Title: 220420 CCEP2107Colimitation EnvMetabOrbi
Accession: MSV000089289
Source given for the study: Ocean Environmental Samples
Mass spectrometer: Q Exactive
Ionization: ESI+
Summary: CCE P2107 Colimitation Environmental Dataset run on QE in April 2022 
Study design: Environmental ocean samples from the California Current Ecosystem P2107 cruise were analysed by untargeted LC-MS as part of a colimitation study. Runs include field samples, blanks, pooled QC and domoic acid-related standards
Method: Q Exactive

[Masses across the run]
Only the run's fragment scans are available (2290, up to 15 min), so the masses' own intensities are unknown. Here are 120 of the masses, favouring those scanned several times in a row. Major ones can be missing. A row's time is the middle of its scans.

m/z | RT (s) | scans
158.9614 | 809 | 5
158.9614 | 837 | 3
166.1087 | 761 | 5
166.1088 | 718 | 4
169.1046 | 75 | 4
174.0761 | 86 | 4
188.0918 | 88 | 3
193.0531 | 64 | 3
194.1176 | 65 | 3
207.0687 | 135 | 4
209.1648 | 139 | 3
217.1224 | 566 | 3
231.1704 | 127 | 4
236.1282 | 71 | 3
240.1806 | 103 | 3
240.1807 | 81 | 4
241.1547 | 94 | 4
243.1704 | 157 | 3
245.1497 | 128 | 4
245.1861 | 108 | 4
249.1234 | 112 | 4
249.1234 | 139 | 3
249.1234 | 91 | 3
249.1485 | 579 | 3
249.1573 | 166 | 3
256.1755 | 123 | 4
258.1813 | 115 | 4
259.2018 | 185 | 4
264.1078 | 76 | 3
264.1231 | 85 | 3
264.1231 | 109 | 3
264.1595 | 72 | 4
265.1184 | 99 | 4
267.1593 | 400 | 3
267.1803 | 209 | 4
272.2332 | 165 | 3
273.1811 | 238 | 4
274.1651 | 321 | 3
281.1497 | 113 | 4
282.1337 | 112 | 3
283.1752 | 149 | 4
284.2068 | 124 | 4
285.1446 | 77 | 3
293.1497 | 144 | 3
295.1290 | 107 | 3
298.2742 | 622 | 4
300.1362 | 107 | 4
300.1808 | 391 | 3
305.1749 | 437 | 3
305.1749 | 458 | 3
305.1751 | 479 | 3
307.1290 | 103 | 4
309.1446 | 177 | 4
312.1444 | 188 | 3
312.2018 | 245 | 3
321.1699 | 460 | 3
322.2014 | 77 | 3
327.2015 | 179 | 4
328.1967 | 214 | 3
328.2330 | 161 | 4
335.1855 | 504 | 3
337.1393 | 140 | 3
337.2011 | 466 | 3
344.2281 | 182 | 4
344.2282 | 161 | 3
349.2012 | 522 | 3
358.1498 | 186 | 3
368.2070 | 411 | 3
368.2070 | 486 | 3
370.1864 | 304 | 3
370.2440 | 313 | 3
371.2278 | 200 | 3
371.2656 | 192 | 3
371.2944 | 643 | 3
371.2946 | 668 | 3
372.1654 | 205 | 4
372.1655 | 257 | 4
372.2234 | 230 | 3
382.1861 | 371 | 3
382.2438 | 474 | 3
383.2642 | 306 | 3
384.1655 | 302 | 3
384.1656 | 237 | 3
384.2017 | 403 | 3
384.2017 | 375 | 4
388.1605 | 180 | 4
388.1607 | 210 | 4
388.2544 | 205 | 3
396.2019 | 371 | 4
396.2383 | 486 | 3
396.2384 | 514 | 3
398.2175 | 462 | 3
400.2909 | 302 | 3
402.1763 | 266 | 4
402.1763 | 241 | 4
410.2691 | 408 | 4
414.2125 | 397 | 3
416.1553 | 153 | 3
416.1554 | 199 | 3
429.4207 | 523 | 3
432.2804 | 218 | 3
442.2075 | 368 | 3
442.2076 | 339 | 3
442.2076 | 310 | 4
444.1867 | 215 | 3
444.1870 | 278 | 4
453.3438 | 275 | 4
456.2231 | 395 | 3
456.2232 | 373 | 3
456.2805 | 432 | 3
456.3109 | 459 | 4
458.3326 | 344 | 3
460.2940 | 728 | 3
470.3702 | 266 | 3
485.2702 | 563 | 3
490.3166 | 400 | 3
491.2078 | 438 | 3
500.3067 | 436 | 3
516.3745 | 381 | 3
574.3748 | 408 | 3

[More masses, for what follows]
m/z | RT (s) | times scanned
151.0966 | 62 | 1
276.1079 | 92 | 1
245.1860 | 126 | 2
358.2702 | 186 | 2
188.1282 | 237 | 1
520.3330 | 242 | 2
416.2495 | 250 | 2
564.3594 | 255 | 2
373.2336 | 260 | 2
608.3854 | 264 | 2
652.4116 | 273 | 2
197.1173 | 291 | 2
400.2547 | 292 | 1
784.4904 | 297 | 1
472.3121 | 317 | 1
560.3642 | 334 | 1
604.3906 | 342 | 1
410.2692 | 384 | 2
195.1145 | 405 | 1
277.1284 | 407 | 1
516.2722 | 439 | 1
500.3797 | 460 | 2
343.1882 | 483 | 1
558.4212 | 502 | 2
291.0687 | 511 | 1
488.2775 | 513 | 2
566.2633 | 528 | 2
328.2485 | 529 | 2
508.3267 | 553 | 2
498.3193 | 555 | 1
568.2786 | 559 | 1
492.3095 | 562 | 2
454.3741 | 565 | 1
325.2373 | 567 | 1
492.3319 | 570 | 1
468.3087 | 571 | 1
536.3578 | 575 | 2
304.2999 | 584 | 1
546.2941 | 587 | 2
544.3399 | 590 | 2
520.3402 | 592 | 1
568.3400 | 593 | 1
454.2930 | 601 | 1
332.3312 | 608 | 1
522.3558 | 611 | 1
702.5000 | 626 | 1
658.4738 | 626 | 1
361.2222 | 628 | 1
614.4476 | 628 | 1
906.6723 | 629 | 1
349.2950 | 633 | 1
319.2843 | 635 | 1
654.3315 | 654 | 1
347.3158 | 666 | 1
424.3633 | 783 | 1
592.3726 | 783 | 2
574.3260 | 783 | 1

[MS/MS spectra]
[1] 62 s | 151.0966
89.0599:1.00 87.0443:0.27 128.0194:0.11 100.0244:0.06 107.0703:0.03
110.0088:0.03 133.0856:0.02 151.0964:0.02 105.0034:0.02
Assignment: Likely Triethylene glycol, OCCOCCOCCO (C6H14O4, [M+H]+). Estimated probability 0.79. Class: Organooxygen compounds.
Peak assignments:
m/z 151.0964 C6H15O4+ precursor
m/z 89.0599 C4H9O2+ from *CCOCCO
m/z 87.0443 C4H7O2+
Candidates for C6H14O4 [M+H]+, with the chance of each:
Triethylene glycol, OCCOCCOCCO 0.79
not listed 0.21

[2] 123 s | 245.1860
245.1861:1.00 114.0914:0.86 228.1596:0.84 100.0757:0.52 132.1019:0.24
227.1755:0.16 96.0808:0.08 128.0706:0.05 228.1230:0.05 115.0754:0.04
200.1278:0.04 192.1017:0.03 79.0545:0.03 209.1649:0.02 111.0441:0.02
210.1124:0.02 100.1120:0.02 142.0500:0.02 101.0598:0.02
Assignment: Tentatively N-(6-aminohexanoyl)-6-aminohexanoic acid, NCCCCCC(=O)NCCCCCC(=O)O or a related isomer (C12H24N2O3, [M+H]+). Estimated probability 0.51.
Peak assignments:
m/z 245.1861 C12H25N2O3+ precursor
m/z 228.1596 C12H22NO3+
m/z 227.1755 C12H23N2O2+
m/z 200.1278 C10H18NO3+
m/z 132.1019 C6H14NO2+
m/z 128.0706 C6H10NO2+
m/z 115.0754 C6H11O2+
m/z 114.0914 C6H12NO+
m/z 100.0757 C5H10NO+
m/z 96.0808 C6H10N+
Candidates for C12H24N2O3 [M+H]+, with the chance of each:
N-(6-aminohexanoyl)-6-aminohexanoic acid, NCCCCCC(=O)NCCCCCC(=O)O 0.37
not listed 0.63

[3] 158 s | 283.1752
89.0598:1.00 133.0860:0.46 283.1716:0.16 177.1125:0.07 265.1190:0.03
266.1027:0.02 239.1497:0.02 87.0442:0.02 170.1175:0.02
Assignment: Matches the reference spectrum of Hexaethylene glycol. Formula C12H26O7, ion [M+H]+, structure O(CCOCCO)CCOCCOCCOCCO. Compound class: Organooxygen compounds.
Peak assignments:
m/z 239.1497 C10H23O6+
m/z 177.1125 C8H17O4+ from *CCOCCOCCOCCO
m/z 133.0860 C6H13O3+ from *CCOCCOCCO
m/z 89.0598 C4H9O2+ from *CCOCCO
m/z 87.0442 C4H7O2+

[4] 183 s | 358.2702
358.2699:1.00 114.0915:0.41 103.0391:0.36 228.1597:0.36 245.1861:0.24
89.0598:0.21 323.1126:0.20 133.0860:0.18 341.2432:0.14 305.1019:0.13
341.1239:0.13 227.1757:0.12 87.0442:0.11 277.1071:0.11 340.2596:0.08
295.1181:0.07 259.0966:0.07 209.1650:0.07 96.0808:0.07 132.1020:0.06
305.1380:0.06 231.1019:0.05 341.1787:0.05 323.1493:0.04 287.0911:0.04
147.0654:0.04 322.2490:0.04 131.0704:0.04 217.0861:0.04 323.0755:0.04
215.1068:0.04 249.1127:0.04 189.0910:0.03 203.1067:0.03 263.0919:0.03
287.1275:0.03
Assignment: [M+H]+ of C18H35N3O4; best candidate, uncertain: 6-[6-(6-aminohexanoylamino)hexanoylamino]hexanoic acid, NCCCCCC(=O)NCCCCCC(=O)NCCCCCC(=O)O. Estimated probability 0.68.
Peak assignments:
m/z 358.2699 C18H36N3O4+ precursor
m/z 341.2432 C18H33N2O4+
m/z 340.2596 C18H34N3O3+
m/z 322.2490 C18H32N3O2+
m/z 245.1861 C12H25N2O3+
m/z 228.1597 C12H22NO3+
m/z 227.1757 C12H23N2O2+
m/z 209.1650 C12H21N2O+
m/z 189.0910 C12H13O2+
m/z 147.0654 C6H11O4+
m/z 132.1020 C6H14NO2+
m/z 131.0704 C6H11O3+
m/z 114.0915 C6H12NO+
m/z 103.0391 C4H7O3+
m/z 96.0808 C6H10N+
m/z 87.0442 C4H7O2+
Candidates for C18H35N3O4 [M+H]+, with the chance of each:
6-[6-(6-aminohexanoylamino)hexanoylamino]hexanoic acid, NCCCCCC(=O)NCCCCCC(=O)NCCCCCC(=O)O 0.68
not listed 0.32

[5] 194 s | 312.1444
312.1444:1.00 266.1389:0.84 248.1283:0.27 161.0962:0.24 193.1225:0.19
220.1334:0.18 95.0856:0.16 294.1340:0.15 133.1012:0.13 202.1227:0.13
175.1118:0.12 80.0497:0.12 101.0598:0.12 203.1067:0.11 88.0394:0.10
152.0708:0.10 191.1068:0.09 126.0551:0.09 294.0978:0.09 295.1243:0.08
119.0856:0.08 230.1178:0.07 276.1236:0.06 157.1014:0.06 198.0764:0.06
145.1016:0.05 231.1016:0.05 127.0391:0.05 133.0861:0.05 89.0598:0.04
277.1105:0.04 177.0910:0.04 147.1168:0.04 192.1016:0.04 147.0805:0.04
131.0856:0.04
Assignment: Level 2: 3-Pyrrolidineacetic acid, 2-carboxy-4-[(1Z,3E,5R)-5-carboxy-1-methyl-1,3-hexadien-1-yl]-, (2S,3S,4S)- | C15H21NO6 | [M+H]+ | OC(=O)CC1C(C(C)=CC=CC(C)C(=O)O)CNC1C(=O)O. Belongs to Carboxylic acids and derivatives.
Peak assignments:
m/z 312.1444 C15H22NO6+ precursor
m/z 294.1340 C15H20NO5+
m/z 276.1236 C15H18NO4+
m/z 266.1389 C14H20NO4+
m/z 248.1283 C14H18NO3+
m/z 231.1016 C14H15O3+
m/z 230.1178 C14H16NO2+
m/z 220.1334 C13H18NO2+
m/z 203.1067 C13H15O2+
m/z 202.1227 C13H16NO+
m/z 198.0764 C9H12NO4+
m/z 193.1225 C12H17O2+
m/z 192.1016 C11H14NO2+
m/z 191.1068 C12H15O2+
m/z 177.0910 C11H13O2+
m/z 175.1118 C12H15O+
m/z 161.0962 C11H13O+
m/z 157.1014 C12H13+
m/z 152.0708 C8H10NO2+
m/z 147.1168 C11H15+
m/z 147.0805 C10H11O+
m/z 145.1016 C11H13+
m/z 133.1012 C10H13+
m/z 131.0856 C10H11+
m/z 126.0551 C6H8NO2+
m/z 119.0856 C9H11+
m/z 95.0856 C7H11+
m/z 88.0394 C3H6NO2+
m/z 80.0497 C5H6N+

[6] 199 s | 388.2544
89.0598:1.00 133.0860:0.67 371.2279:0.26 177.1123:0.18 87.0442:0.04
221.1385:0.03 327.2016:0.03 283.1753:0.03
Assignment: C16H34O9, seen as [M+NH4]+; assigned to Octaethylene glycol, OCCOCCOCCOCCOCCOCCOCCOCCO. Estimated probability 0.91. Class: Organooxygen compounds.
Peak assignments:
m/z 371.2279 C16H35O9+
m/z 177.1123 C8H17O4+ from *CCOCCOCCOCCO
m/z 133.0860 C6H13O3+ from *CCOCCOCCO
m/z 89.0598 C4H9O2+ from *CCOCCO
m/z 87.0442 C4H7O2+
Candidates for C16H34O9 [M+NH4]+, with the chance of each:
Octaethylene glycol, OCCOCCOCCOCCOCCOCCOCCOCCO 0.91
not listed 0.09

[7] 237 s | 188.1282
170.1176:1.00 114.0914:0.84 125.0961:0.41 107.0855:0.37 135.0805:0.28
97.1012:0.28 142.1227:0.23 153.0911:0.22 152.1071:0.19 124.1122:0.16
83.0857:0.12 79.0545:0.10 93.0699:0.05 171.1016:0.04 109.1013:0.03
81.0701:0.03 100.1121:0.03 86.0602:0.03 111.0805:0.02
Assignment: [M+H]+ of C9H17NO3; best candidate, uncertain: 9-amino-9-oxononanoic acid, NC(=O)CCCCCCCC(=O)O. Estimated probability 0.52. Class: Fatty Acyls.
Peak assignments:
m/z 171.1016 C9H15O3+
m/z 170.1176 C9H16NO2+
m/z 153.0911 C9H13O2+
m/z 152.1071 C9H14NO+
m/z 142.1227 C8H16NO+
m/z 135.0805 C9H11O+
m/z 125.0961 C8H13O+
m/z 124.1122 C8H14N+
m/z 114.0914 C6H12NO+
m/z 107.0855 C8H11+
m/z 97.1012 C7H13+
m/z 93.0699 C7H9+
m/z 83.0857 C6H11+
m/z 79.0545 C6H7+
Candidates for C9H17NO3 [M+H]+, with the chance of each:
9-amino-9-oxononanoic acid, NC(=O)CCCCCCCC(=O)O 0.52
8-amino-7-oxononanoic acid, CC(N)C(=O)CCCCCC(=O)O 0.07
8-amino-2-methyl-8-oxooctanoic acid, CC(CCCCCC(N)=O)C(=O)O 0.05
not listed 0.36

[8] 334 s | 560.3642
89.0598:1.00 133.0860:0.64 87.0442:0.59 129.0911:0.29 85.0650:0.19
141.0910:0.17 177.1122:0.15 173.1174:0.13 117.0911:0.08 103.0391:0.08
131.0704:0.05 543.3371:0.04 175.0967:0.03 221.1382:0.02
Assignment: [M+NH4]+ of C25H50O12; best candidate, uncertain: C=CCOCCOCCOCCOCCOCCOCCOCCOCCOCCOCCOCCO. Estimated probability 0.62. Class: Organooxygen compounds.
Peak assignments:
m/z 177.1122 C8H17O4+
m/z 173.1174 C9H17O3+
m/z 141.0910 C8H13O2+
m/z 133.0860 C6H13O3+
m/z 131.0704 C6H11O3+
m/z 129.0911 C7H13O2+
m/z 117.0911 C6H13O2+
m/z 103.0391 C4H7O3+
m/z 89.0598 C4H9O2+
m/z 87.0442 C4H7O2+
m/z 85.0650 C5H9O+
Candidates for C25H50O12 [M+NH4]+, with the chance of each:
C=CCOCCOCCOCCOCCOCCOCCOCCOCCOCCOCCOCCO 0.62
not listed 0.38

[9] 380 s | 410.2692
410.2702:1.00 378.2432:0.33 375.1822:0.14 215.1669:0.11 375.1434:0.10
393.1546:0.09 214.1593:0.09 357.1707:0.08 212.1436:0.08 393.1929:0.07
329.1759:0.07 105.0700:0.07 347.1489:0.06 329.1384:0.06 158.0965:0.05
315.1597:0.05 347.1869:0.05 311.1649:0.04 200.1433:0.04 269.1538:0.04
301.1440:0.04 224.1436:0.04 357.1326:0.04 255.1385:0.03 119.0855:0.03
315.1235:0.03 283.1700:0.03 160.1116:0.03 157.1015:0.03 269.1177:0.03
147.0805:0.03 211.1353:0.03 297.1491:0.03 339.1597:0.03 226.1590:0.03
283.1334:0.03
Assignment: Tentatively COC(=O)C=C1CCC2C3CC=C4C=C(N5CCCC5)CCC4(C)C3C(=O)CC12C or a related isomer (C26H35NO3, [M+H]+). Estimated probability 0.51.
Peak assignments:
m/z 410.2702 C26H36NO3+ precursor
m/z 378.2432 C25H32NO2+
m/z 311.1649 C20H23O3+
m/z 297.1491 C19H21O3+
m/z 283.1700 C19H23O2+
m/z 283.1334 C18H19O3+
m/z 269.1538 C18H21O2+
m/z 269.1177 C17H17O3+
m/z 255.1385 C17H19O2+
m/z 226.1590 C16H20N+
m/z 224.1436 C16H18N+
m/z 215.1669 C15H21N+•
m/z 214.1593 C15H20N+
m/z 212.1436 C15H18N+
m/z 200.1433 C14H18N+
m/z 160.1116 C11H14N+
m/z 158.0965 C11H12N+
m/z 157.1015 C12H13+
m/z 147.0805 C10H11O+
m/z 119.0855 C9H11+
m/z 105.0700 C8H9+
Candidates for C26H35NO3 [M+H]+, with the chance of each:
COC(=O)C=C1CCC2C3CC=C4C=C(N5CCCC5)CCC4(C)C3C(=O)CC12C 0.16
not listed 0.84

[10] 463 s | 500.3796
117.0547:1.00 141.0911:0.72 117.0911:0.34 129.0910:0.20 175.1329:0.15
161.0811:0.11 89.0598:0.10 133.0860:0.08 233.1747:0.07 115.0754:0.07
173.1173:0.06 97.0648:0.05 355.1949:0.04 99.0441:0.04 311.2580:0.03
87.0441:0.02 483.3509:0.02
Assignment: [M+NH4]+ of C24H50O9; probably PPG (8), CC(O)COC(C)COC(C)COC(C)COC(C)COC(C)COC(C)COC(C)CO or a near isomer. Estimated probability 0.79. Class: Organooxygen compounds.
Peak assignments:
m/z 233.1747 C12H25O4+
m/z 175.1329 C9H19O3+
m/z 173.1173 C9H17O3+
m/z 161.0811 C7H13O4+
m/z 141.0911 C8H13O2+
m/z 133.0860 C6H13O3+
m/z 129.0910 C7H13O2+
m/z 117.0911 C6H13O2+
m/z 117.0547 C5H9O3+
m/z 115.0754 C6H11O2+
m/z 97.0648 C6H9O+
m/z 89.0598 C4H9O2+
Candidates for C24H50O9 [M+NH4]+, with the chance of each:
PPG (8), CC(O)COC(C)COC(C)COC(C)COC(C)COC(C)COC(C)COC(C)CO 0.29
not listed 0.71

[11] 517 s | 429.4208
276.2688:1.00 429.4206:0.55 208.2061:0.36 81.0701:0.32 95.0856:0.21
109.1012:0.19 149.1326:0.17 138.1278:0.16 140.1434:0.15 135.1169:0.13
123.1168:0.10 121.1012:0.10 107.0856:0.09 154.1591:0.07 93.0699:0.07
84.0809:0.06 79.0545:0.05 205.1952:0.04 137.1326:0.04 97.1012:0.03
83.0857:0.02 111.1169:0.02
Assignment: Tentatively CC(C)=CCNCCCCN(CC=C(C)C)CC1C(C)=CCC2C(C)(C)CCCC12C or a related isomer (C29H52N2, [M+H]+). Estimated probability 0.51.
Peak assignments:
m/z 429.4206 C29H53N2+ precursor
m/z 276.2688 C19H34N+
m/z 208.2061 C14H26N+
m/z 205.1952 C15H25+
m/z 154.1591 C10H20N+
m/z 149.1326 C11H17+
m/z 140.1434 C9H18N+
m/z 138.1278 C9H16N+
m/z 135.1169 C10H15+
m/z 123.1168 C9H15+
m/z 121.1012 C9H13+
m/z 109.1012 C8H13+
m/z 107.0856 C8H11+
m/z 95.0856 C7H11+
m/z 93.0699 C7H9+
m/z 84.0809 C5H10N+
m/z 81.0701 C6H9+
m/z 79.0545 C6H7+
Candidates for C29H52N2 [M+H]+, with the chance of each:
CC(C)=CCNCCCCN(CC=C(C)C)CC1C(C)=CCC2C(C)(C)CCCC12C 0.19
CC(C)=CCCC(C)=CCCC(C)=CCNCCCCNCC=C(C)CCC=C(C)C (in silico) 0.10
not listed 0.71

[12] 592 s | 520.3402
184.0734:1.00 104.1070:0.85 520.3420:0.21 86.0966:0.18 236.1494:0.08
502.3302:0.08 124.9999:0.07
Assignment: Fragments are those of a lysophosphatidylcholine. Mass fits LPC 18:2, C26H50NO7P, as [M+H]+. Double-bond position and branching are not determined.
Peak assignments:
m/z 520.3420 C26H51NO7P+ precursor
m/z 502.3302 C26H49NO6P+
m/z 184.0734 C5H15NO4P+
m/z 124.9999 C2H6O4P+
m/z 104.1070 C5H14NO+
m/z 86.0966 C5H12N+

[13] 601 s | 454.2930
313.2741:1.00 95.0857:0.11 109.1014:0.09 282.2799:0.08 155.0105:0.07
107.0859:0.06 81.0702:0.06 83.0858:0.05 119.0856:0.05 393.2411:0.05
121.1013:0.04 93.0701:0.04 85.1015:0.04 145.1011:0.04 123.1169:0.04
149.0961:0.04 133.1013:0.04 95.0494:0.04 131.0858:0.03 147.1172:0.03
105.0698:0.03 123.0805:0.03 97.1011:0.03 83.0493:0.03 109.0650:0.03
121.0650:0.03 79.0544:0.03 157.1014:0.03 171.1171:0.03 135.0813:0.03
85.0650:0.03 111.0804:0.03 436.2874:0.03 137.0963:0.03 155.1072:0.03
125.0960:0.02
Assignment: Lipid: LPE 16:0 (C21H44NO7P, [M+H]+).
Peak assignments:
m/z 393.2411 C19H38O6P+
m/z 313.2741 C19H37O3+
m/z 282.2799 C18H36NO+
m/z 155.0105 C3H8O5P+
m/z 145.1011 C11H13+
m/z 121.1013 C9H13+
m/z 119.0856 C9H11+
m/z 109.1014 C8H13+
m/z 107.0859 C8H11+
m/z 95.0857 C7H11+
m/z 93.0701 C7H9+
m/z 85.1015 C6H13+
m/z 83.0858 C6H11+
m/z 81.0702 C6H9+

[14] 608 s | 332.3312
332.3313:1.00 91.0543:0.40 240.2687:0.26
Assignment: Tentatively Benzyl-dimethyl-tetradecylammonium, CCCCCCCCCCCCCC[N+](C)(C)Cc1ccccc1 or a related isomer (C23H42N, [M]+). Estimated probability 0.64. Class: Benzene and substituted derivatives.
Peak assignments:
m/z 332.3313 C23H42N+ precursor
m/z 240.2687 C16H34N+
m/z 91.0543 C7H7+
Candidates for C23H42N [M]+, with the chance of each:
Benzyl-dimethyl-tetradecylammonium, CCCCCCCCCCCCCC[N+](C)(C)Cc1ccccc1 0.32
not listed 0.68

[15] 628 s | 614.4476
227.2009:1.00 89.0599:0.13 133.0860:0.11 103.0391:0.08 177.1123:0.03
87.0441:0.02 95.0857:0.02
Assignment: [M+NH4]+ of C30H60O11; probably CCCCCCCCCCCC(=O)OCCOCCOCCOCCOCCOCCOCCOCCOCCO or a near isomer. Estimated probability 0.71. Class: Fatty Acyls.
Peak assignments:
m/z 227.2009 C14H27O2+
m/z 133.0860 C6H13O3+
m/z 103.0391 C4H7O3+
m/z 89.0599 C4H9O2+

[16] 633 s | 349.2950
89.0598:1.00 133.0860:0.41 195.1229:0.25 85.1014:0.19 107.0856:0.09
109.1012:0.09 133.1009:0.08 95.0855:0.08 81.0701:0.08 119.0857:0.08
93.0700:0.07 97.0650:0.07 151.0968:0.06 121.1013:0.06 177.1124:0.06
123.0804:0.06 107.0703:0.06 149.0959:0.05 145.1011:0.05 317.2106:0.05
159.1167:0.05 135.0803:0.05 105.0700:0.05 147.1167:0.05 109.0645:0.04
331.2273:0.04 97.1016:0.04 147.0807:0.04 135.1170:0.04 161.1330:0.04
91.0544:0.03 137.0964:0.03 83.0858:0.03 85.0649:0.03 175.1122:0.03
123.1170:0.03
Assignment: Tentatively 2-[2-[2-(2-undecoxyethoxy)ethoxy]ethoxy]ethanol, CCCCCCCCCCCOCCOCCOCCOCCO or a related isomer (C19H40O5, [M+H]+). Estimated probability 0.53. Class: Organooxygen compounds.
Peak assignments:
m/z 195.1229 C8H19O5+
m/z 159.1167 C12H15+
m/z 151.0968 C6H15O4+
m/z 149.0959 C10H13O+
m/z 147.1167 C11H15+
m/z 145.1011 C11H13+
m/z 135.0803 C9H11O+
m/z 133.1009 C10H13+
m/z 123.0804 C8H11O+
m/z 121.1013 C9H13+
m/z 119.0857 C9H11+
m/z 109.1012 C8H13+
m/z 109.0645 C7H9O+
m/z 107.0856 C8H11+
m/z 107.0703 C4H11O3+
m/z 105.0700 C8H9+
m/z 97.1016 C7H13+
m/z 97.0650 C6H9O+
m/z 95.0855 C7H11+
m/z 93.0700 C7H9+
m/z 85.1014 C6H13+
m/z 81.0701 C6H9+

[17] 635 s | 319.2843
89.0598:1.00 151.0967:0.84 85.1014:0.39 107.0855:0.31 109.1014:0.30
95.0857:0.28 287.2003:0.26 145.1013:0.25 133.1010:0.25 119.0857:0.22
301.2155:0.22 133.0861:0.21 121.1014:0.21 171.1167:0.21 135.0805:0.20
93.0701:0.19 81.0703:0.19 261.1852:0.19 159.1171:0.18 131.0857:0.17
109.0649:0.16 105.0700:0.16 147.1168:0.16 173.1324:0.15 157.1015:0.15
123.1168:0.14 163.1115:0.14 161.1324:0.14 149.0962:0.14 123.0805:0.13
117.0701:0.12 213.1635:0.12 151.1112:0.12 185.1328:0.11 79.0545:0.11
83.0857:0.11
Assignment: [M+H]+ of C18H38O4; probably Triethylene Glycol Monododecyl Ether, CCCCCCCCCCCCOCCOCCOCCO or a near isomer. Estimated probability 0.74. Class: Organooxygen compounds. This scan alone may not settle the call.
Peak assignments:
m/z 161.1324 C12H17+
m/z 151.1112 C10H15O+
m/z 151.0967 C6H15O4+
m/z 147.1168 C11H15+
m/z 133.1010 C10H13+
m/z 123.1168 C9H15+
m/z 123.0805 C8H11O+
m/z 121.1014 C9H13+
m/z 119.0857 C9H11+
m/z 109.1014 C8H13+
m/z 109.0649 C7H9O+
m/z 107.0855 C8H11+
m/z 105.0700 C8H9+
m/z 95.0857 C7H11+
m/z 93.0701 C7H9+
m/z 85.1014 C6H13+
m/z 83.0857 C6H11+
m/z 81.0703 C6H9+
m/z 79.0545 C6H7+

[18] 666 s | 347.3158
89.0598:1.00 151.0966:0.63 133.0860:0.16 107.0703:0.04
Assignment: [M+H]+ of C20H42O4; probably 2-[2-(2-tetradecoxyethoxy)ethoxy]ethanol, CCCCCCCCCCCCCCOCCOCCOCCO or a near isomer. Estimated probability 0.74. Class: Organooxygen compounds.
Peak assignments:
m/z 151.0966 C6H15O4+
m/z 107.0703 C4H11O3+

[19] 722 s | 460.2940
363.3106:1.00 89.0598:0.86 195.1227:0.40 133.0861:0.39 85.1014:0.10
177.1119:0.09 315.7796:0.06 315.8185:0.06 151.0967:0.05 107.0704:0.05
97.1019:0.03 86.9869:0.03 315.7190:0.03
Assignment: [M+NH4]+ of C20H42O8S; probably CCCCCCCCCCCCOCCOCCOCCOCCOS(=O)(=O)O or a near isomer. Estimated probability 0.75. Class: Organic sulfuric acids and derivatives.
Peak assignments:
m/z 363.3106 C20H43O5+
m/z 195.1227 C8H19O5+
m/z 177.1119 C8H17O4+
m/z 151.0967 C6H15O4+
m/z 133.0861 C6H13O3+
m/z 107.0704 C4H11O3+
m/z 89.0598 C4H9O2+
m/z 85.1014 C6H13+

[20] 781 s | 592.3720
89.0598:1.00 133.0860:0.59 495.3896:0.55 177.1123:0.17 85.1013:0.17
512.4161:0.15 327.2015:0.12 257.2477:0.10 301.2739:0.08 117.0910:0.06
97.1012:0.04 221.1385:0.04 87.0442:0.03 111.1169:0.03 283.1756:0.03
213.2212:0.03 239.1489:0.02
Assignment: Tentatively CCCCCCCCCCCCOCCOCCOCCOCCOCCOCCOCCOS(=O)(=O)O or a related isomer (C26H54O11S, [M+NH4]+). Estimated probability 0.57. Class: Organic sulfuric acids and derivatives.
Peak assignments:
m/z 495.3896 C26H55O8+
m/z 327.2015 C14H31O8+
m/z 301.2739 C18H37O3+
m/z 257.2477 C16H33O2+
m/z 221.1385 C10H21O5+
m/z 177.1123 C8H17O4+
m/z 133.0860 C6H13O3+
m/z 117.0910 C6H13O2+
m/z 97.1012 C7H13+
m/z 89.0598 C4H9O2+
m/z 85.1013 C6H13+

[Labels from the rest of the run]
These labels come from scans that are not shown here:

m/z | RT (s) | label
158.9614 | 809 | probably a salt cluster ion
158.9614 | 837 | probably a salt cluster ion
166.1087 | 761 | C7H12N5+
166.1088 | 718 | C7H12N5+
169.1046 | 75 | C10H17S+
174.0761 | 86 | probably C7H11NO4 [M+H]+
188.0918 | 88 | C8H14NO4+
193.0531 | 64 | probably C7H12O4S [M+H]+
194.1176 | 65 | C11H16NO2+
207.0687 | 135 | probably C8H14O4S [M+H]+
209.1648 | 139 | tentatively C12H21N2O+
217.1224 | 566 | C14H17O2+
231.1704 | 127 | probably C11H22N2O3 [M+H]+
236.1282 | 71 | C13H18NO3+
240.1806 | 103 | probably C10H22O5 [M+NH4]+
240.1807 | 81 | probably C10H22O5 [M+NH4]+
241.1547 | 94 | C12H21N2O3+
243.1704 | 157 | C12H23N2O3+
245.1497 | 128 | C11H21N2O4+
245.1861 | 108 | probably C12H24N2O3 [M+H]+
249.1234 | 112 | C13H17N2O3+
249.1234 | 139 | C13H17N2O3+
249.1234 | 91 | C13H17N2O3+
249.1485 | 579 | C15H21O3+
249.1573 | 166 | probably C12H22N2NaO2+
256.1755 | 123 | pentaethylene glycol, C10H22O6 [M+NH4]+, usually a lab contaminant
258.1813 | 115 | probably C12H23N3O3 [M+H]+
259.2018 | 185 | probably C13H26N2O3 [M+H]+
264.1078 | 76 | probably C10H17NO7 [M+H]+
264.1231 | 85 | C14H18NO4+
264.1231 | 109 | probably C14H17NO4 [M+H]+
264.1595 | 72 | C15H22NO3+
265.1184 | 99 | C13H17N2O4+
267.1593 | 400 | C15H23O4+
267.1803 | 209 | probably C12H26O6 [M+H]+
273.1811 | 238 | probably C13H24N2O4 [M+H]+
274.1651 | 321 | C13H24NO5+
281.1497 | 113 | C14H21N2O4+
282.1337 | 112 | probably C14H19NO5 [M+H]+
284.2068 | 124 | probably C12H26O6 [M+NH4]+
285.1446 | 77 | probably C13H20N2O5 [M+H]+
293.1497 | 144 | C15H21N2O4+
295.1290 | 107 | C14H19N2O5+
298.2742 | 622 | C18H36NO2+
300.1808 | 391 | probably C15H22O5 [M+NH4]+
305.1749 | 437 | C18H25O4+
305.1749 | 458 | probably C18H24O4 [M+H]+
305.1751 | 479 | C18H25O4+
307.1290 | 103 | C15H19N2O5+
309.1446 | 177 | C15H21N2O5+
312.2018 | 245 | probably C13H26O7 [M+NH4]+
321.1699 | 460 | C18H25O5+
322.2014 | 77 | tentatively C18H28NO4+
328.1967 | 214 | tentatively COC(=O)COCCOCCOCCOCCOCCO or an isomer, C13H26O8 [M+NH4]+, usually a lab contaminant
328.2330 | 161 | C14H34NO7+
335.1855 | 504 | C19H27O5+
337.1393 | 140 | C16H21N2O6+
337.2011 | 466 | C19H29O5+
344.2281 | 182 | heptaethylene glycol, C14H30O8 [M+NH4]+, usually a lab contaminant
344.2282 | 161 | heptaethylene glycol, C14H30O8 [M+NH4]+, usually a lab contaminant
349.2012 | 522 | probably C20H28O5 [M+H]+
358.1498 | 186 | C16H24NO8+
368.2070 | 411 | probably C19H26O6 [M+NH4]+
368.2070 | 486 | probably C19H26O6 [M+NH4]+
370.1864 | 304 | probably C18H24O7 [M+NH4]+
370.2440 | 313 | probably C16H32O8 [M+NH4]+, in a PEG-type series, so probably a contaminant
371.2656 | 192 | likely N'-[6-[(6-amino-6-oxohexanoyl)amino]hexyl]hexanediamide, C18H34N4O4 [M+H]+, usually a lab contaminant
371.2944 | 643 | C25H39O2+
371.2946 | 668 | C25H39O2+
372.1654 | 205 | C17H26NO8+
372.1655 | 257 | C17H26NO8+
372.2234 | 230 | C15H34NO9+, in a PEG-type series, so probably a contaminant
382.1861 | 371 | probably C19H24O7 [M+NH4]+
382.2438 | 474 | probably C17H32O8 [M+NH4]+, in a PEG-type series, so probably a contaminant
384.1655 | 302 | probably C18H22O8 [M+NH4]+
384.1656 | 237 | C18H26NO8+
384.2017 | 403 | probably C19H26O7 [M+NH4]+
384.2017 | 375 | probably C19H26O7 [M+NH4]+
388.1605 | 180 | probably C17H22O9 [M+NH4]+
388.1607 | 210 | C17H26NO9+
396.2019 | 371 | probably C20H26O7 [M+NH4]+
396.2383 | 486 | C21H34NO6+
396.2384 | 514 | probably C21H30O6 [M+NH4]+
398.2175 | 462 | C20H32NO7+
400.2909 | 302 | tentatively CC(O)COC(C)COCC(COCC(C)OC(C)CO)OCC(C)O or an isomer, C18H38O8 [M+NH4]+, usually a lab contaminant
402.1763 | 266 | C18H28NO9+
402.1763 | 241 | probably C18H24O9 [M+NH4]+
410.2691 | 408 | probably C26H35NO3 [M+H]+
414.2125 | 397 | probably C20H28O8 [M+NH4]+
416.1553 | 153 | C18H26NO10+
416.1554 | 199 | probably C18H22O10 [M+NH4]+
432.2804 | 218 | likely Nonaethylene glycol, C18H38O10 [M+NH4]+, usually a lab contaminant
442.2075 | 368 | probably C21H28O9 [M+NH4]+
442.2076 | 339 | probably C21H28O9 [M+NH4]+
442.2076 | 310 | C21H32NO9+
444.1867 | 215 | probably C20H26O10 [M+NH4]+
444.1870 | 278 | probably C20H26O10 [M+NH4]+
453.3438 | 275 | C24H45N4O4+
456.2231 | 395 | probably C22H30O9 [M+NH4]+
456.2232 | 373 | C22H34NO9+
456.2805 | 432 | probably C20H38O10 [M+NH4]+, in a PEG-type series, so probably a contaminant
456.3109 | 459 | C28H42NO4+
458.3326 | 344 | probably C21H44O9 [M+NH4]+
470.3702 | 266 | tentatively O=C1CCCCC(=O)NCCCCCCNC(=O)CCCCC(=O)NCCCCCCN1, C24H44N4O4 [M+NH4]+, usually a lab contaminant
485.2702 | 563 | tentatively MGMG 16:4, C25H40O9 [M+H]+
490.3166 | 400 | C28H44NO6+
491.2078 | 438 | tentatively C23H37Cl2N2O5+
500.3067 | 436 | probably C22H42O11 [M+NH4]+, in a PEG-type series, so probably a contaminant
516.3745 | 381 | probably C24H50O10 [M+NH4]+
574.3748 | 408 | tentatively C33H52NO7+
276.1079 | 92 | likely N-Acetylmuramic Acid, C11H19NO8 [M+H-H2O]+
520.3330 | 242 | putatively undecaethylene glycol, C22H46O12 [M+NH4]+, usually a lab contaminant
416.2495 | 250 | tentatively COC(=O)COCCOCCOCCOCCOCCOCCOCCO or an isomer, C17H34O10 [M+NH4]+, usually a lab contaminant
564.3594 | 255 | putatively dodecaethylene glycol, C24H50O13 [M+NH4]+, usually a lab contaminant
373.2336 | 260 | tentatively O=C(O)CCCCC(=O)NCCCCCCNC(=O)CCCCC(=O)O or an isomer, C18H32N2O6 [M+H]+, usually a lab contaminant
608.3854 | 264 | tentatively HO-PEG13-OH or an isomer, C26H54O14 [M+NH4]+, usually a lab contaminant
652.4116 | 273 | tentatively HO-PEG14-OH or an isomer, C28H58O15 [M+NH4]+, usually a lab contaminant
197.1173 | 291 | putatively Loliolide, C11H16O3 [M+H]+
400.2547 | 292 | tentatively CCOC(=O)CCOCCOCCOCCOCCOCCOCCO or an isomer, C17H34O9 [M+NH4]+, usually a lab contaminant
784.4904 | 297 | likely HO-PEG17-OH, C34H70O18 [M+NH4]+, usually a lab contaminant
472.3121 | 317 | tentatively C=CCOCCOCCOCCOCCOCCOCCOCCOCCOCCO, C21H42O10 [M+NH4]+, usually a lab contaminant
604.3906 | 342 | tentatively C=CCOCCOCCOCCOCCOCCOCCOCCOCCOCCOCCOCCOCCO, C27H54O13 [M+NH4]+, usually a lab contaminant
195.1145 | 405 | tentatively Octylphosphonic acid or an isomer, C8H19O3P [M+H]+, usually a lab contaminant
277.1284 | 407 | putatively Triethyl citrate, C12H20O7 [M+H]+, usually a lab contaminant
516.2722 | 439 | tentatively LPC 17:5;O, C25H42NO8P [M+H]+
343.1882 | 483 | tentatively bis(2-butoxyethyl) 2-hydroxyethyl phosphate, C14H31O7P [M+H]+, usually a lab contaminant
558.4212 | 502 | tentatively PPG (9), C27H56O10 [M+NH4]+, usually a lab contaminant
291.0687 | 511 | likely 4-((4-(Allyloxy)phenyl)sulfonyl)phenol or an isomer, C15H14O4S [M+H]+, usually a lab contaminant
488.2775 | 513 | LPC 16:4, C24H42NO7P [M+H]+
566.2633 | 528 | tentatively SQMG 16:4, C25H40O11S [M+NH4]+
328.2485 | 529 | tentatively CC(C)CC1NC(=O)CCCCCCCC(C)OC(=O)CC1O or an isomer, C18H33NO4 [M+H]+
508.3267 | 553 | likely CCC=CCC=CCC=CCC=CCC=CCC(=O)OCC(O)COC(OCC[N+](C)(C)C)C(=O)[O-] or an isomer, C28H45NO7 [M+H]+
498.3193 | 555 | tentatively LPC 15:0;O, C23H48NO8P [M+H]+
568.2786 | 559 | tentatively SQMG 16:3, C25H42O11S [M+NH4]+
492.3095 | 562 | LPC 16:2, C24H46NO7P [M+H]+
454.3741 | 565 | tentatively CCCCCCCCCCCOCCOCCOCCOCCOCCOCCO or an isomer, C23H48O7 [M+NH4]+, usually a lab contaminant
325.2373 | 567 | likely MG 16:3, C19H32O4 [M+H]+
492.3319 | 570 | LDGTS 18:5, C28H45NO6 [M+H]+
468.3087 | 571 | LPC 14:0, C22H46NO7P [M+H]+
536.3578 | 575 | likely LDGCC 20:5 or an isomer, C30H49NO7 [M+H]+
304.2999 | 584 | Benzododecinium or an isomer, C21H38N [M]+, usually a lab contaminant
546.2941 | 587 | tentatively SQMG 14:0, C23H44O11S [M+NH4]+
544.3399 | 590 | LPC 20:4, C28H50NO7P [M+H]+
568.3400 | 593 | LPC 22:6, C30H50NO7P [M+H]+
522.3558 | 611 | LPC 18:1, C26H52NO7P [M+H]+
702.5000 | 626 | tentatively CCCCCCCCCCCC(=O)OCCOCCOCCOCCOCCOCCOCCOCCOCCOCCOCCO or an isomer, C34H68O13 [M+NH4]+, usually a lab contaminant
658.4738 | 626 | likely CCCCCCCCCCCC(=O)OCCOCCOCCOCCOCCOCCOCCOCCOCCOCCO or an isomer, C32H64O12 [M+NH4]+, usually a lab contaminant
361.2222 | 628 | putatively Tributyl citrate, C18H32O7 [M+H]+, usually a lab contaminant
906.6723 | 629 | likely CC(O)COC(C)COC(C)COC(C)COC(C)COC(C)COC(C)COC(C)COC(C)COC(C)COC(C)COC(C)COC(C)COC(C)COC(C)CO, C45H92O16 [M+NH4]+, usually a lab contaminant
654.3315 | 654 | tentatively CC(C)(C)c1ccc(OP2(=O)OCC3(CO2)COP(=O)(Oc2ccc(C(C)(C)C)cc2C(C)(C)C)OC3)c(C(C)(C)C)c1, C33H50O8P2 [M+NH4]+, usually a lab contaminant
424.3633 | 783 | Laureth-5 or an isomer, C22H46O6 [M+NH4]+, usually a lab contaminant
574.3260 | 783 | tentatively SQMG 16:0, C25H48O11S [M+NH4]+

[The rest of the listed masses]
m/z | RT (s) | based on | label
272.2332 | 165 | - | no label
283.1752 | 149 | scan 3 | putatively Hexaethylene glycol, C12H26O7 [M+H]+, usually a lab contaminant
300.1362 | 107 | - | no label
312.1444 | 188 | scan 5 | putatively 3-Pyrrolidineacetic acid, 2-carboxy-4-[(1Z,3E,5R)-5-carboxy-1-methyl-1,3-hexadien-1-yl]-, (2S,3S,4S)-, C15H21NO6 [M+H]+
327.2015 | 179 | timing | probably [M+H]+ of the molecule that gives 344.2281 (heptaethylene glycol), usually a lab contaminant
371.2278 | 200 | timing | probably [M+H]+ of the molecule that gives 388.2544 (Octaethylene glycol), usually a lab contaminant
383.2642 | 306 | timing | probably [M+H]+ of the molecule that gives 400.2909 (tentatively CC(O)COC(C)COCC(COCC(C)OC(C)CO)OCC(C)O or an isomer), usually a lab contaminant
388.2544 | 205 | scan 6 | Octaethylene glycol, C16H34O9 [M+NH4]+, usually a lab contaminant
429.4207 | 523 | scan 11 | tentatively CC(C)=CCNCCCCN(CC=C(C)C)CC1C(C)=CCC2C(C)(C)CCCC12C or an isomer, C29H52N2 [M+H]+
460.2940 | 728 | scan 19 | likely CCCCCCCCCCCCOCCOCCOCCOCCOS(=O)(=O)O or an isomer, C20H42O8S [M+NH4]+, usually a lab contaminant
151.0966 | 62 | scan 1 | likely Triethylene glycol, C6H14O4 [M+H]+, usually a lab contaminant
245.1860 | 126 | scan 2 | tentatively N-(6-aminohexanoyl)-6-aminohexanoic acid or an isomer, C12H24N2O3 [M+H]+, usually a lab contaminant
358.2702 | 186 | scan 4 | tentatively 6-[6-(6-aminohexanoylamino)hexanoylamino]hexanoic acid, C18H35N3O4 [M+H]+, usually a lab contaminant
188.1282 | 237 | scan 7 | tentatively 9-amino-9-oxononanoic acid, C9H17NO3 [M+H]+
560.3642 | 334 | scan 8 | tentatively C=CCOCCOCCOCCOCCOCCOCCOCCOCCOCCOCCOCCO, C25H50O12 [M+NH4]+, usually a lab contaminant
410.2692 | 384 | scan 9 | tentatively COC(=O)C=C1CCC2C3CC=C4C=C(N5CCCC5)CCC4(C)C3C(=O)CC12C or an isomer, C26H35NO3 [M+H]+
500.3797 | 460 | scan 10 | likely PPG (8) or an isomer, C24H50O9 [M+NH4]+, usually a lab contaminant
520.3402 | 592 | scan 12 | LPC 18:2, C26H50NO7P [M+H]+
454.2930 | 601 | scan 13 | LPE 16:0, C21H44NO7P [M+H]+
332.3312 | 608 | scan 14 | tentatively Benzyl-dimethyl-tetradecylammonium or an isomer, C23H42N [M]+, usually a lab contaminant
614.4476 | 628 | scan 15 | likely CCCCCCCCCCCC(=O)OCCOCCOCCOCCOCCOCCOCCOCCOCCO or an isomer, C30H60O11 [M+NH4]+, usually a lab contaminant
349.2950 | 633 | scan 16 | tentatively 2-[2-[2-(2-undecoxyethoxy)ethoxy]ethoxy]ethanol or an isomer, C19H40O5 [M+H]+, usually a lab contaminant
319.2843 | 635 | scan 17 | likely Triethylene Glycol Monododecyl Ether or an isomer, C18H38O4 [M+H]+, usually a lab contaminant
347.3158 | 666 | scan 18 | likely 2-[2-(2-tetradecoxyethoxy)ethoxy]ethanol or an isomer, C20H42O4 [M+H]+, usually a lab contaminant
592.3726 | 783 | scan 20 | tentatively CCCCCCCCCCCCOCCOCCOCCOCCOCCOCCOCCOS(=O)(=O)O or an isomer, C26H54O11S [M+NH4]+, usually a lab contaminant

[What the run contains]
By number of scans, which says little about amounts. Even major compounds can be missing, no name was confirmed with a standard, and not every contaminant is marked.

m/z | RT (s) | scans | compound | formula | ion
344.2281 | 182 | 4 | heptaethylene glycol, usually a lab contaminant | C14H30O8 | [M+NH4]+
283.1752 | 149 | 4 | putatively Hexaethylene glycol, usually a lab contaminant | C12H26O7 | [M+H]+
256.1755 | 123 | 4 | pentaethylene glycol, usually a lab contaminant | C10H22O6 | [M+NH4]+
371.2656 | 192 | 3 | likely N'-[6-[(6-amino-6-oxohexanoyl)amino]hexyl]hexanediamide, usually a lab contaminant | C18H34N4O4 | [M+H]+
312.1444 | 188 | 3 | putatively 3-Pyrrolidineacetic acid, 2-carboxy-4-[(1Z,3E,5R)-5-carboxy-1-methyl-1,3-hexadien-1-yl]-, (2S,3S,4S)- | C15H21NO6 | [M+H]+
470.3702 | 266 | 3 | tentatively O=C1CCCCC(=O)NCCCCCCNC(=O)CCCCC(=O)NCCCCCCN1, usually a lab contaminant | C24H44N4O4 | [M+NH4]+
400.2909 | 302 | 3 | tentatively CC(O)COC(C)COCC(COCC(C)OC(C)CO)OCC(C)O or an isomer, usually a lab contaminant | C18H38O8 | [M+NH4]+
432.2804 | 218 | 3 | likely Nonaethylene glycol, usually a lab contaminant | C18H38O10 | [M+NH4]+
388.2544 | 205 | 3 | Octaethylene glycol, usually a lab contaminant | C16H34O9 | [M+NH4]+
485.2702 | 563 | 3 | tentatively MGMG 16:4 | C25H40O9 | [M+H]+
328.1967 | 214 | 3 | tentatively COC(=O)COCCOCCOCCOCCOCCO or an isomer, usually a lab contaminant | C13H26O8 | [M+NH4]+
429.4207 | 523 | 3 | tentatively CC(C)=CCNCCCCN(CC=C(C)C)CC1C(C)=CCC2C(C)(C)CCCC12C or an isomer | C29H52N2 | [M+H]+
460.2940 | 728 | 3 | likely CCCCCCCCCCCCOCCOCCOCCOCCOS(=O)(=O)O or an isomer, usually a lab contaminant | C20H42O8S | [M+NH4]+
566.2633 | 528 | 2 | tentatively SQMG 16:4 | C25H40O11S | [M+NH4]+
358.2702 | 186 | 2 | tentatively 6-[6-(6-aminohexanoylamino)hexanoylamino]hexanoic acid, usually a lab contaminant | C18H35N3O4 | [M+H]+
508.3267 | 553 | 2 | likely CCC=CCC=CCC=CCC=CCC=CCC(=O)OCC(O)COC(OCC[N+](C)(C)C)C(=O)[O-] or an isomer | C28H45NO7 | [M+H]+
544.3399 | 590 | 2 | LPC 20:4 | C28H50NO7P | [M+H]+
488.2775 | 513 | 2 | LPC 16:4 | C24H42NO7P | [M+H]+
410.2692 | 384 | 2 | tentatively COC(=O)C=C1CCC2C3CC=C4C=C(N5CCCC5)CCC4(C)C3C(=O)CC12C or an isomer | C26H35NO3 | [M+H]+
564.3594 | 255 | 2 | putatively dodecaethylene glycol, usually a lab contaminant | C24H50O13 | [M+NH4]+
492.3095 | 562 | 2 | LPC 16:2 | C24H46NO7P | [M+H]+
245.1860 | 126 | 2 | tentatively N-(6-aminohexanoyl)-6-aminohexanoic acid or an isomer, usually a lab contaminant | C12H24N2O3 | [M+H]+
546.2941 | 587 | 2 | tentatively SQMG 14:0 | C23H44O11S | [M+NH4]+
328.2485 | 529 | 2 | tentatively CC(C)CC1NC(=O)CCCCCCCC(C)OC(=O)CC1O or an isomer | C18H33NO4 | [M+H]+
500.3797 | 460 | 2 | likely PPG (8) or an isomer, usually a lab contaminant | C24H50O9 | [M+NH4]+
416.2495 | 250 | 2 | tentatively COC(=O)COCCOCCOCCOCCOCCOCCOCCO or an isomer, usually a lab contaminant | C17H34O10 | [M+NH4]+
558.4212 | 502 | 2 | tentatively PPG (9), usually a lab contaminant | C27H56O10 | [M+NH4]+
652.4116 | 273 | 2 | tentatively HO-PEG14-OH or an isomer, usually a lab contaminant | C28H58O15 | [M+NH4]+
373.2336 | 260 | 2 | tentatively O=C(O)CCCCC(=O)NCCCCCCNC(=O)CCCCC(=O)O or an isomer, usually a lab contaminant | C18H32N2O6 | [M+H]+
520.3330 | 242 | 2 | putatively undecaethylene glycol, usually a lab contaminant | C22H46O12 | [M+NH4]+
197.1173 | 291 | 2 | putatively Loliolide | C11H16O3 | [M+H]+
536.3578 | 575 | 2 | likely LDGCC 20:5 or an isomer | C30H49NO7 | [M+H]+
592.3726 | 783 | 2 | tentatively CCCCCCCCCCCCOCCOCCOCCOCCOCCOCCOCCOS(=O)(=O)O or an isomer, usually a lab contaminant | C26H54O11S | [M+NH4]+
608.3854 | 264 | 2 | tentatively HO-PEG13-OH or an isomer, usually a lab contaminant | C26H54O14 | [M+NH4]+
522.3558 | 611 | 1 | LPC 18:1 | C26H52NO7P | [M+H]+
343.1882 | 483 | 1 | tentatively bis(2-butoxyethyl) 2-hydroxyethyl phosphate, usually a lab contaminant | C14H31O7P | [M+H]+
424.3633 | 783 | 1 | Laureth-5 or an isomer, usually a lab contaminant | C22H46O6 | [M+NH4]+
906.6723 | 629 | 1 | likely CC(O)COC(C)COC(C)COC(C)COC(C)COC(C)COC(C)COC(C)COC(C)COC(C)COC(C)COC(C)COC(C)COC(C)COC(C)CO, usually a lab contaminant | C45H92O16 | [M+NH4]+
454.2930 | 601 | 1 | LPE 16:0 | C21H44NO7P | [M+H]+
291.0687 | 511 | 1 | likely 4-((4-(Allyloxy)phenyl)sulfonyl)phenol or an isomer, usually a lab contaminant | C15H14O4S | [M+H]+
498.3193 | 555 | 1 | tentatively LPC 15:0;O | C23H48NO8P | [M+H]+
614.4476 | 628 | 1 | likely CCCCCCCCCCCC(=O)OCCOCCOCCOCCOCCOCCOCCOCCOCCO or an isomer, usually a lab contaminant | C30H60O11 | [M+NH4]+
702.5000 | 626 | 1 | tentatively CCCCCCCCCCCC(=O)OCCOCCOCCOCCOCCOCCOCCOCCOCCOCCOCCO or an isomer, usually a lab contaminant | C34H68O13 | [M+NH4]+
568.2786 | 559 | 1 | tentatively SQMG 16:3 | C25H42O11S | [M+NH4]+
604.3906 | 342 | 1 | tentatively C=CCOCCOCCOCCOCCOCCOCCOCCOCCOCCOCCOCCOCCO, usually a lab contaminant | C27H54O13 | [M+NH4]+
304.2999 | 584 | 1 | Benzododecinium or an isomer, usually a lab contaminant | C21H38N | [M]+
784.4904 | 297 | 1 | likely HO-PEG17-OH, usually a lab contaminant | C34H70O18 | [M+NH4]+
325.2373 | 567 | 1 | likely MG 16:3 | C19H32O4 | [M+H]+
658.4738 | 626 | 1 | likely CCCCCCCCCCCC(=O)OCCOCCOCCOCCOCCOCCOCCOCCOCCOCCO or an isomer, usually a lab contaminant | C32H64O12 | [M+NH4]+
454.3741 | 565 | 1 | tentatively CCCCCCCCCCCOCCOCCOCCOCCOCCOCCO or an isomer, usually a lab contaminant | C23H48O7 | [M+NH4]+
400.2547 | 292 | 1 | tentatively CCOC(=O)CCOCCOCCOCCOCCOCCOCCO or an isomer, usually a lab contaminant | C17H34O9 | [M+NH4]+
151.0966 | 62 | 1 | likely Triethylene glycol, usually a lab contaminant | C6H14O4 | [M+H]+
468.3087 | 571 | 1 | LPC 14:0 | C22H46NO7P | [M+H]+
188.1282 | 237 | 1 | tentatively 9-amino-9-oxononanoic acid | C9H17NO3 | [M+H]+
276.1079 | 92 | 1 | likely N-Acetylmuramic Acid | C11H19NO8 | [M+H-H2O]+
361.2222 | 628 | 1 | putatively Tributyl citrate, usually a lab contaminant | C18H32O7 | [M+H]+
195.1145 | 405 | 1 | tentatively Octylphosphonic acid or an isomer, usually a lab contaminant | C8H19O3P | [M+H]+
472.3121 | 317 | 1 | tentatively C=CCOCCOCCOCCOCCOCCOCCOCCOCCOCCO, usually a lab contaminant | C21H42O10 | [M+NH4]+
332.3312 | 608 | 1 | tentatively Benzyl-dimethyl-tetradecylammonium or an isomer, usually a lab contaminant | C23H42N | [M]+
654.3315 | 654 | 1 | tentatively CC(C)(C)c1ccc(OP2(=O)OCC3(CO2)COP(=O)(Oc2ccc(C(C)(C)C)cc2C(C)(C)C)OC3)c(C(C)(C)C)c1, usually a lab contaminant | C33H50O8P2 | [M+NH4]+
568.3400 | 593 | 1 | LPC 22:6 | C30H50NO7P | [M+H]+
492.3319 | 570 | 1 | LDGTS 18:5 | C28H45NO6 | [M+H]+
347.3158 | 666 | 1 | likely 2-[2-(2-tetradecoxyethoxy)ethoxy]ethanol or an isomer, usually a lab contaminant | C20H42O4 | [M+H]+
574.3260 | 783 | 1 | tentatively SQMG 16:0 | C25H48O11S | [M+NH4]+
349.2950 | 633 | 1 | tentatively 2-[2-[2-(2-undecoxyethoxy)ethoxy]ethoxy]ethanol or an isomer, usually a lab contaminant | C19H40O5 | [M+H]+
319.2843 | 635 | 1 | likely Triethylene Glycol Monododecyl Ether or an isomer, usually a lab contaminant | C18H38O4 | [M+H]+
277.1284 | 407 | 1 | putatively Triethyl citrate, usually a lab contaminant | C12H20O7 | [M+H]+
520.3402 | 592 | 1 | LPC 18:2 | C26H50NO7P | [M+H]+
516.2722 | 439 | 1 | tentatively LPC 17:5;O | C25H42NO8P | [M+H]+
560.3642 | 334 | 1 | tentatively C=CCOCCOCCOCCOCCOCCOCCOCCOCCOCCOCCOCCO, usually a lab contaminant | C25H50O12 | [M+NH4]+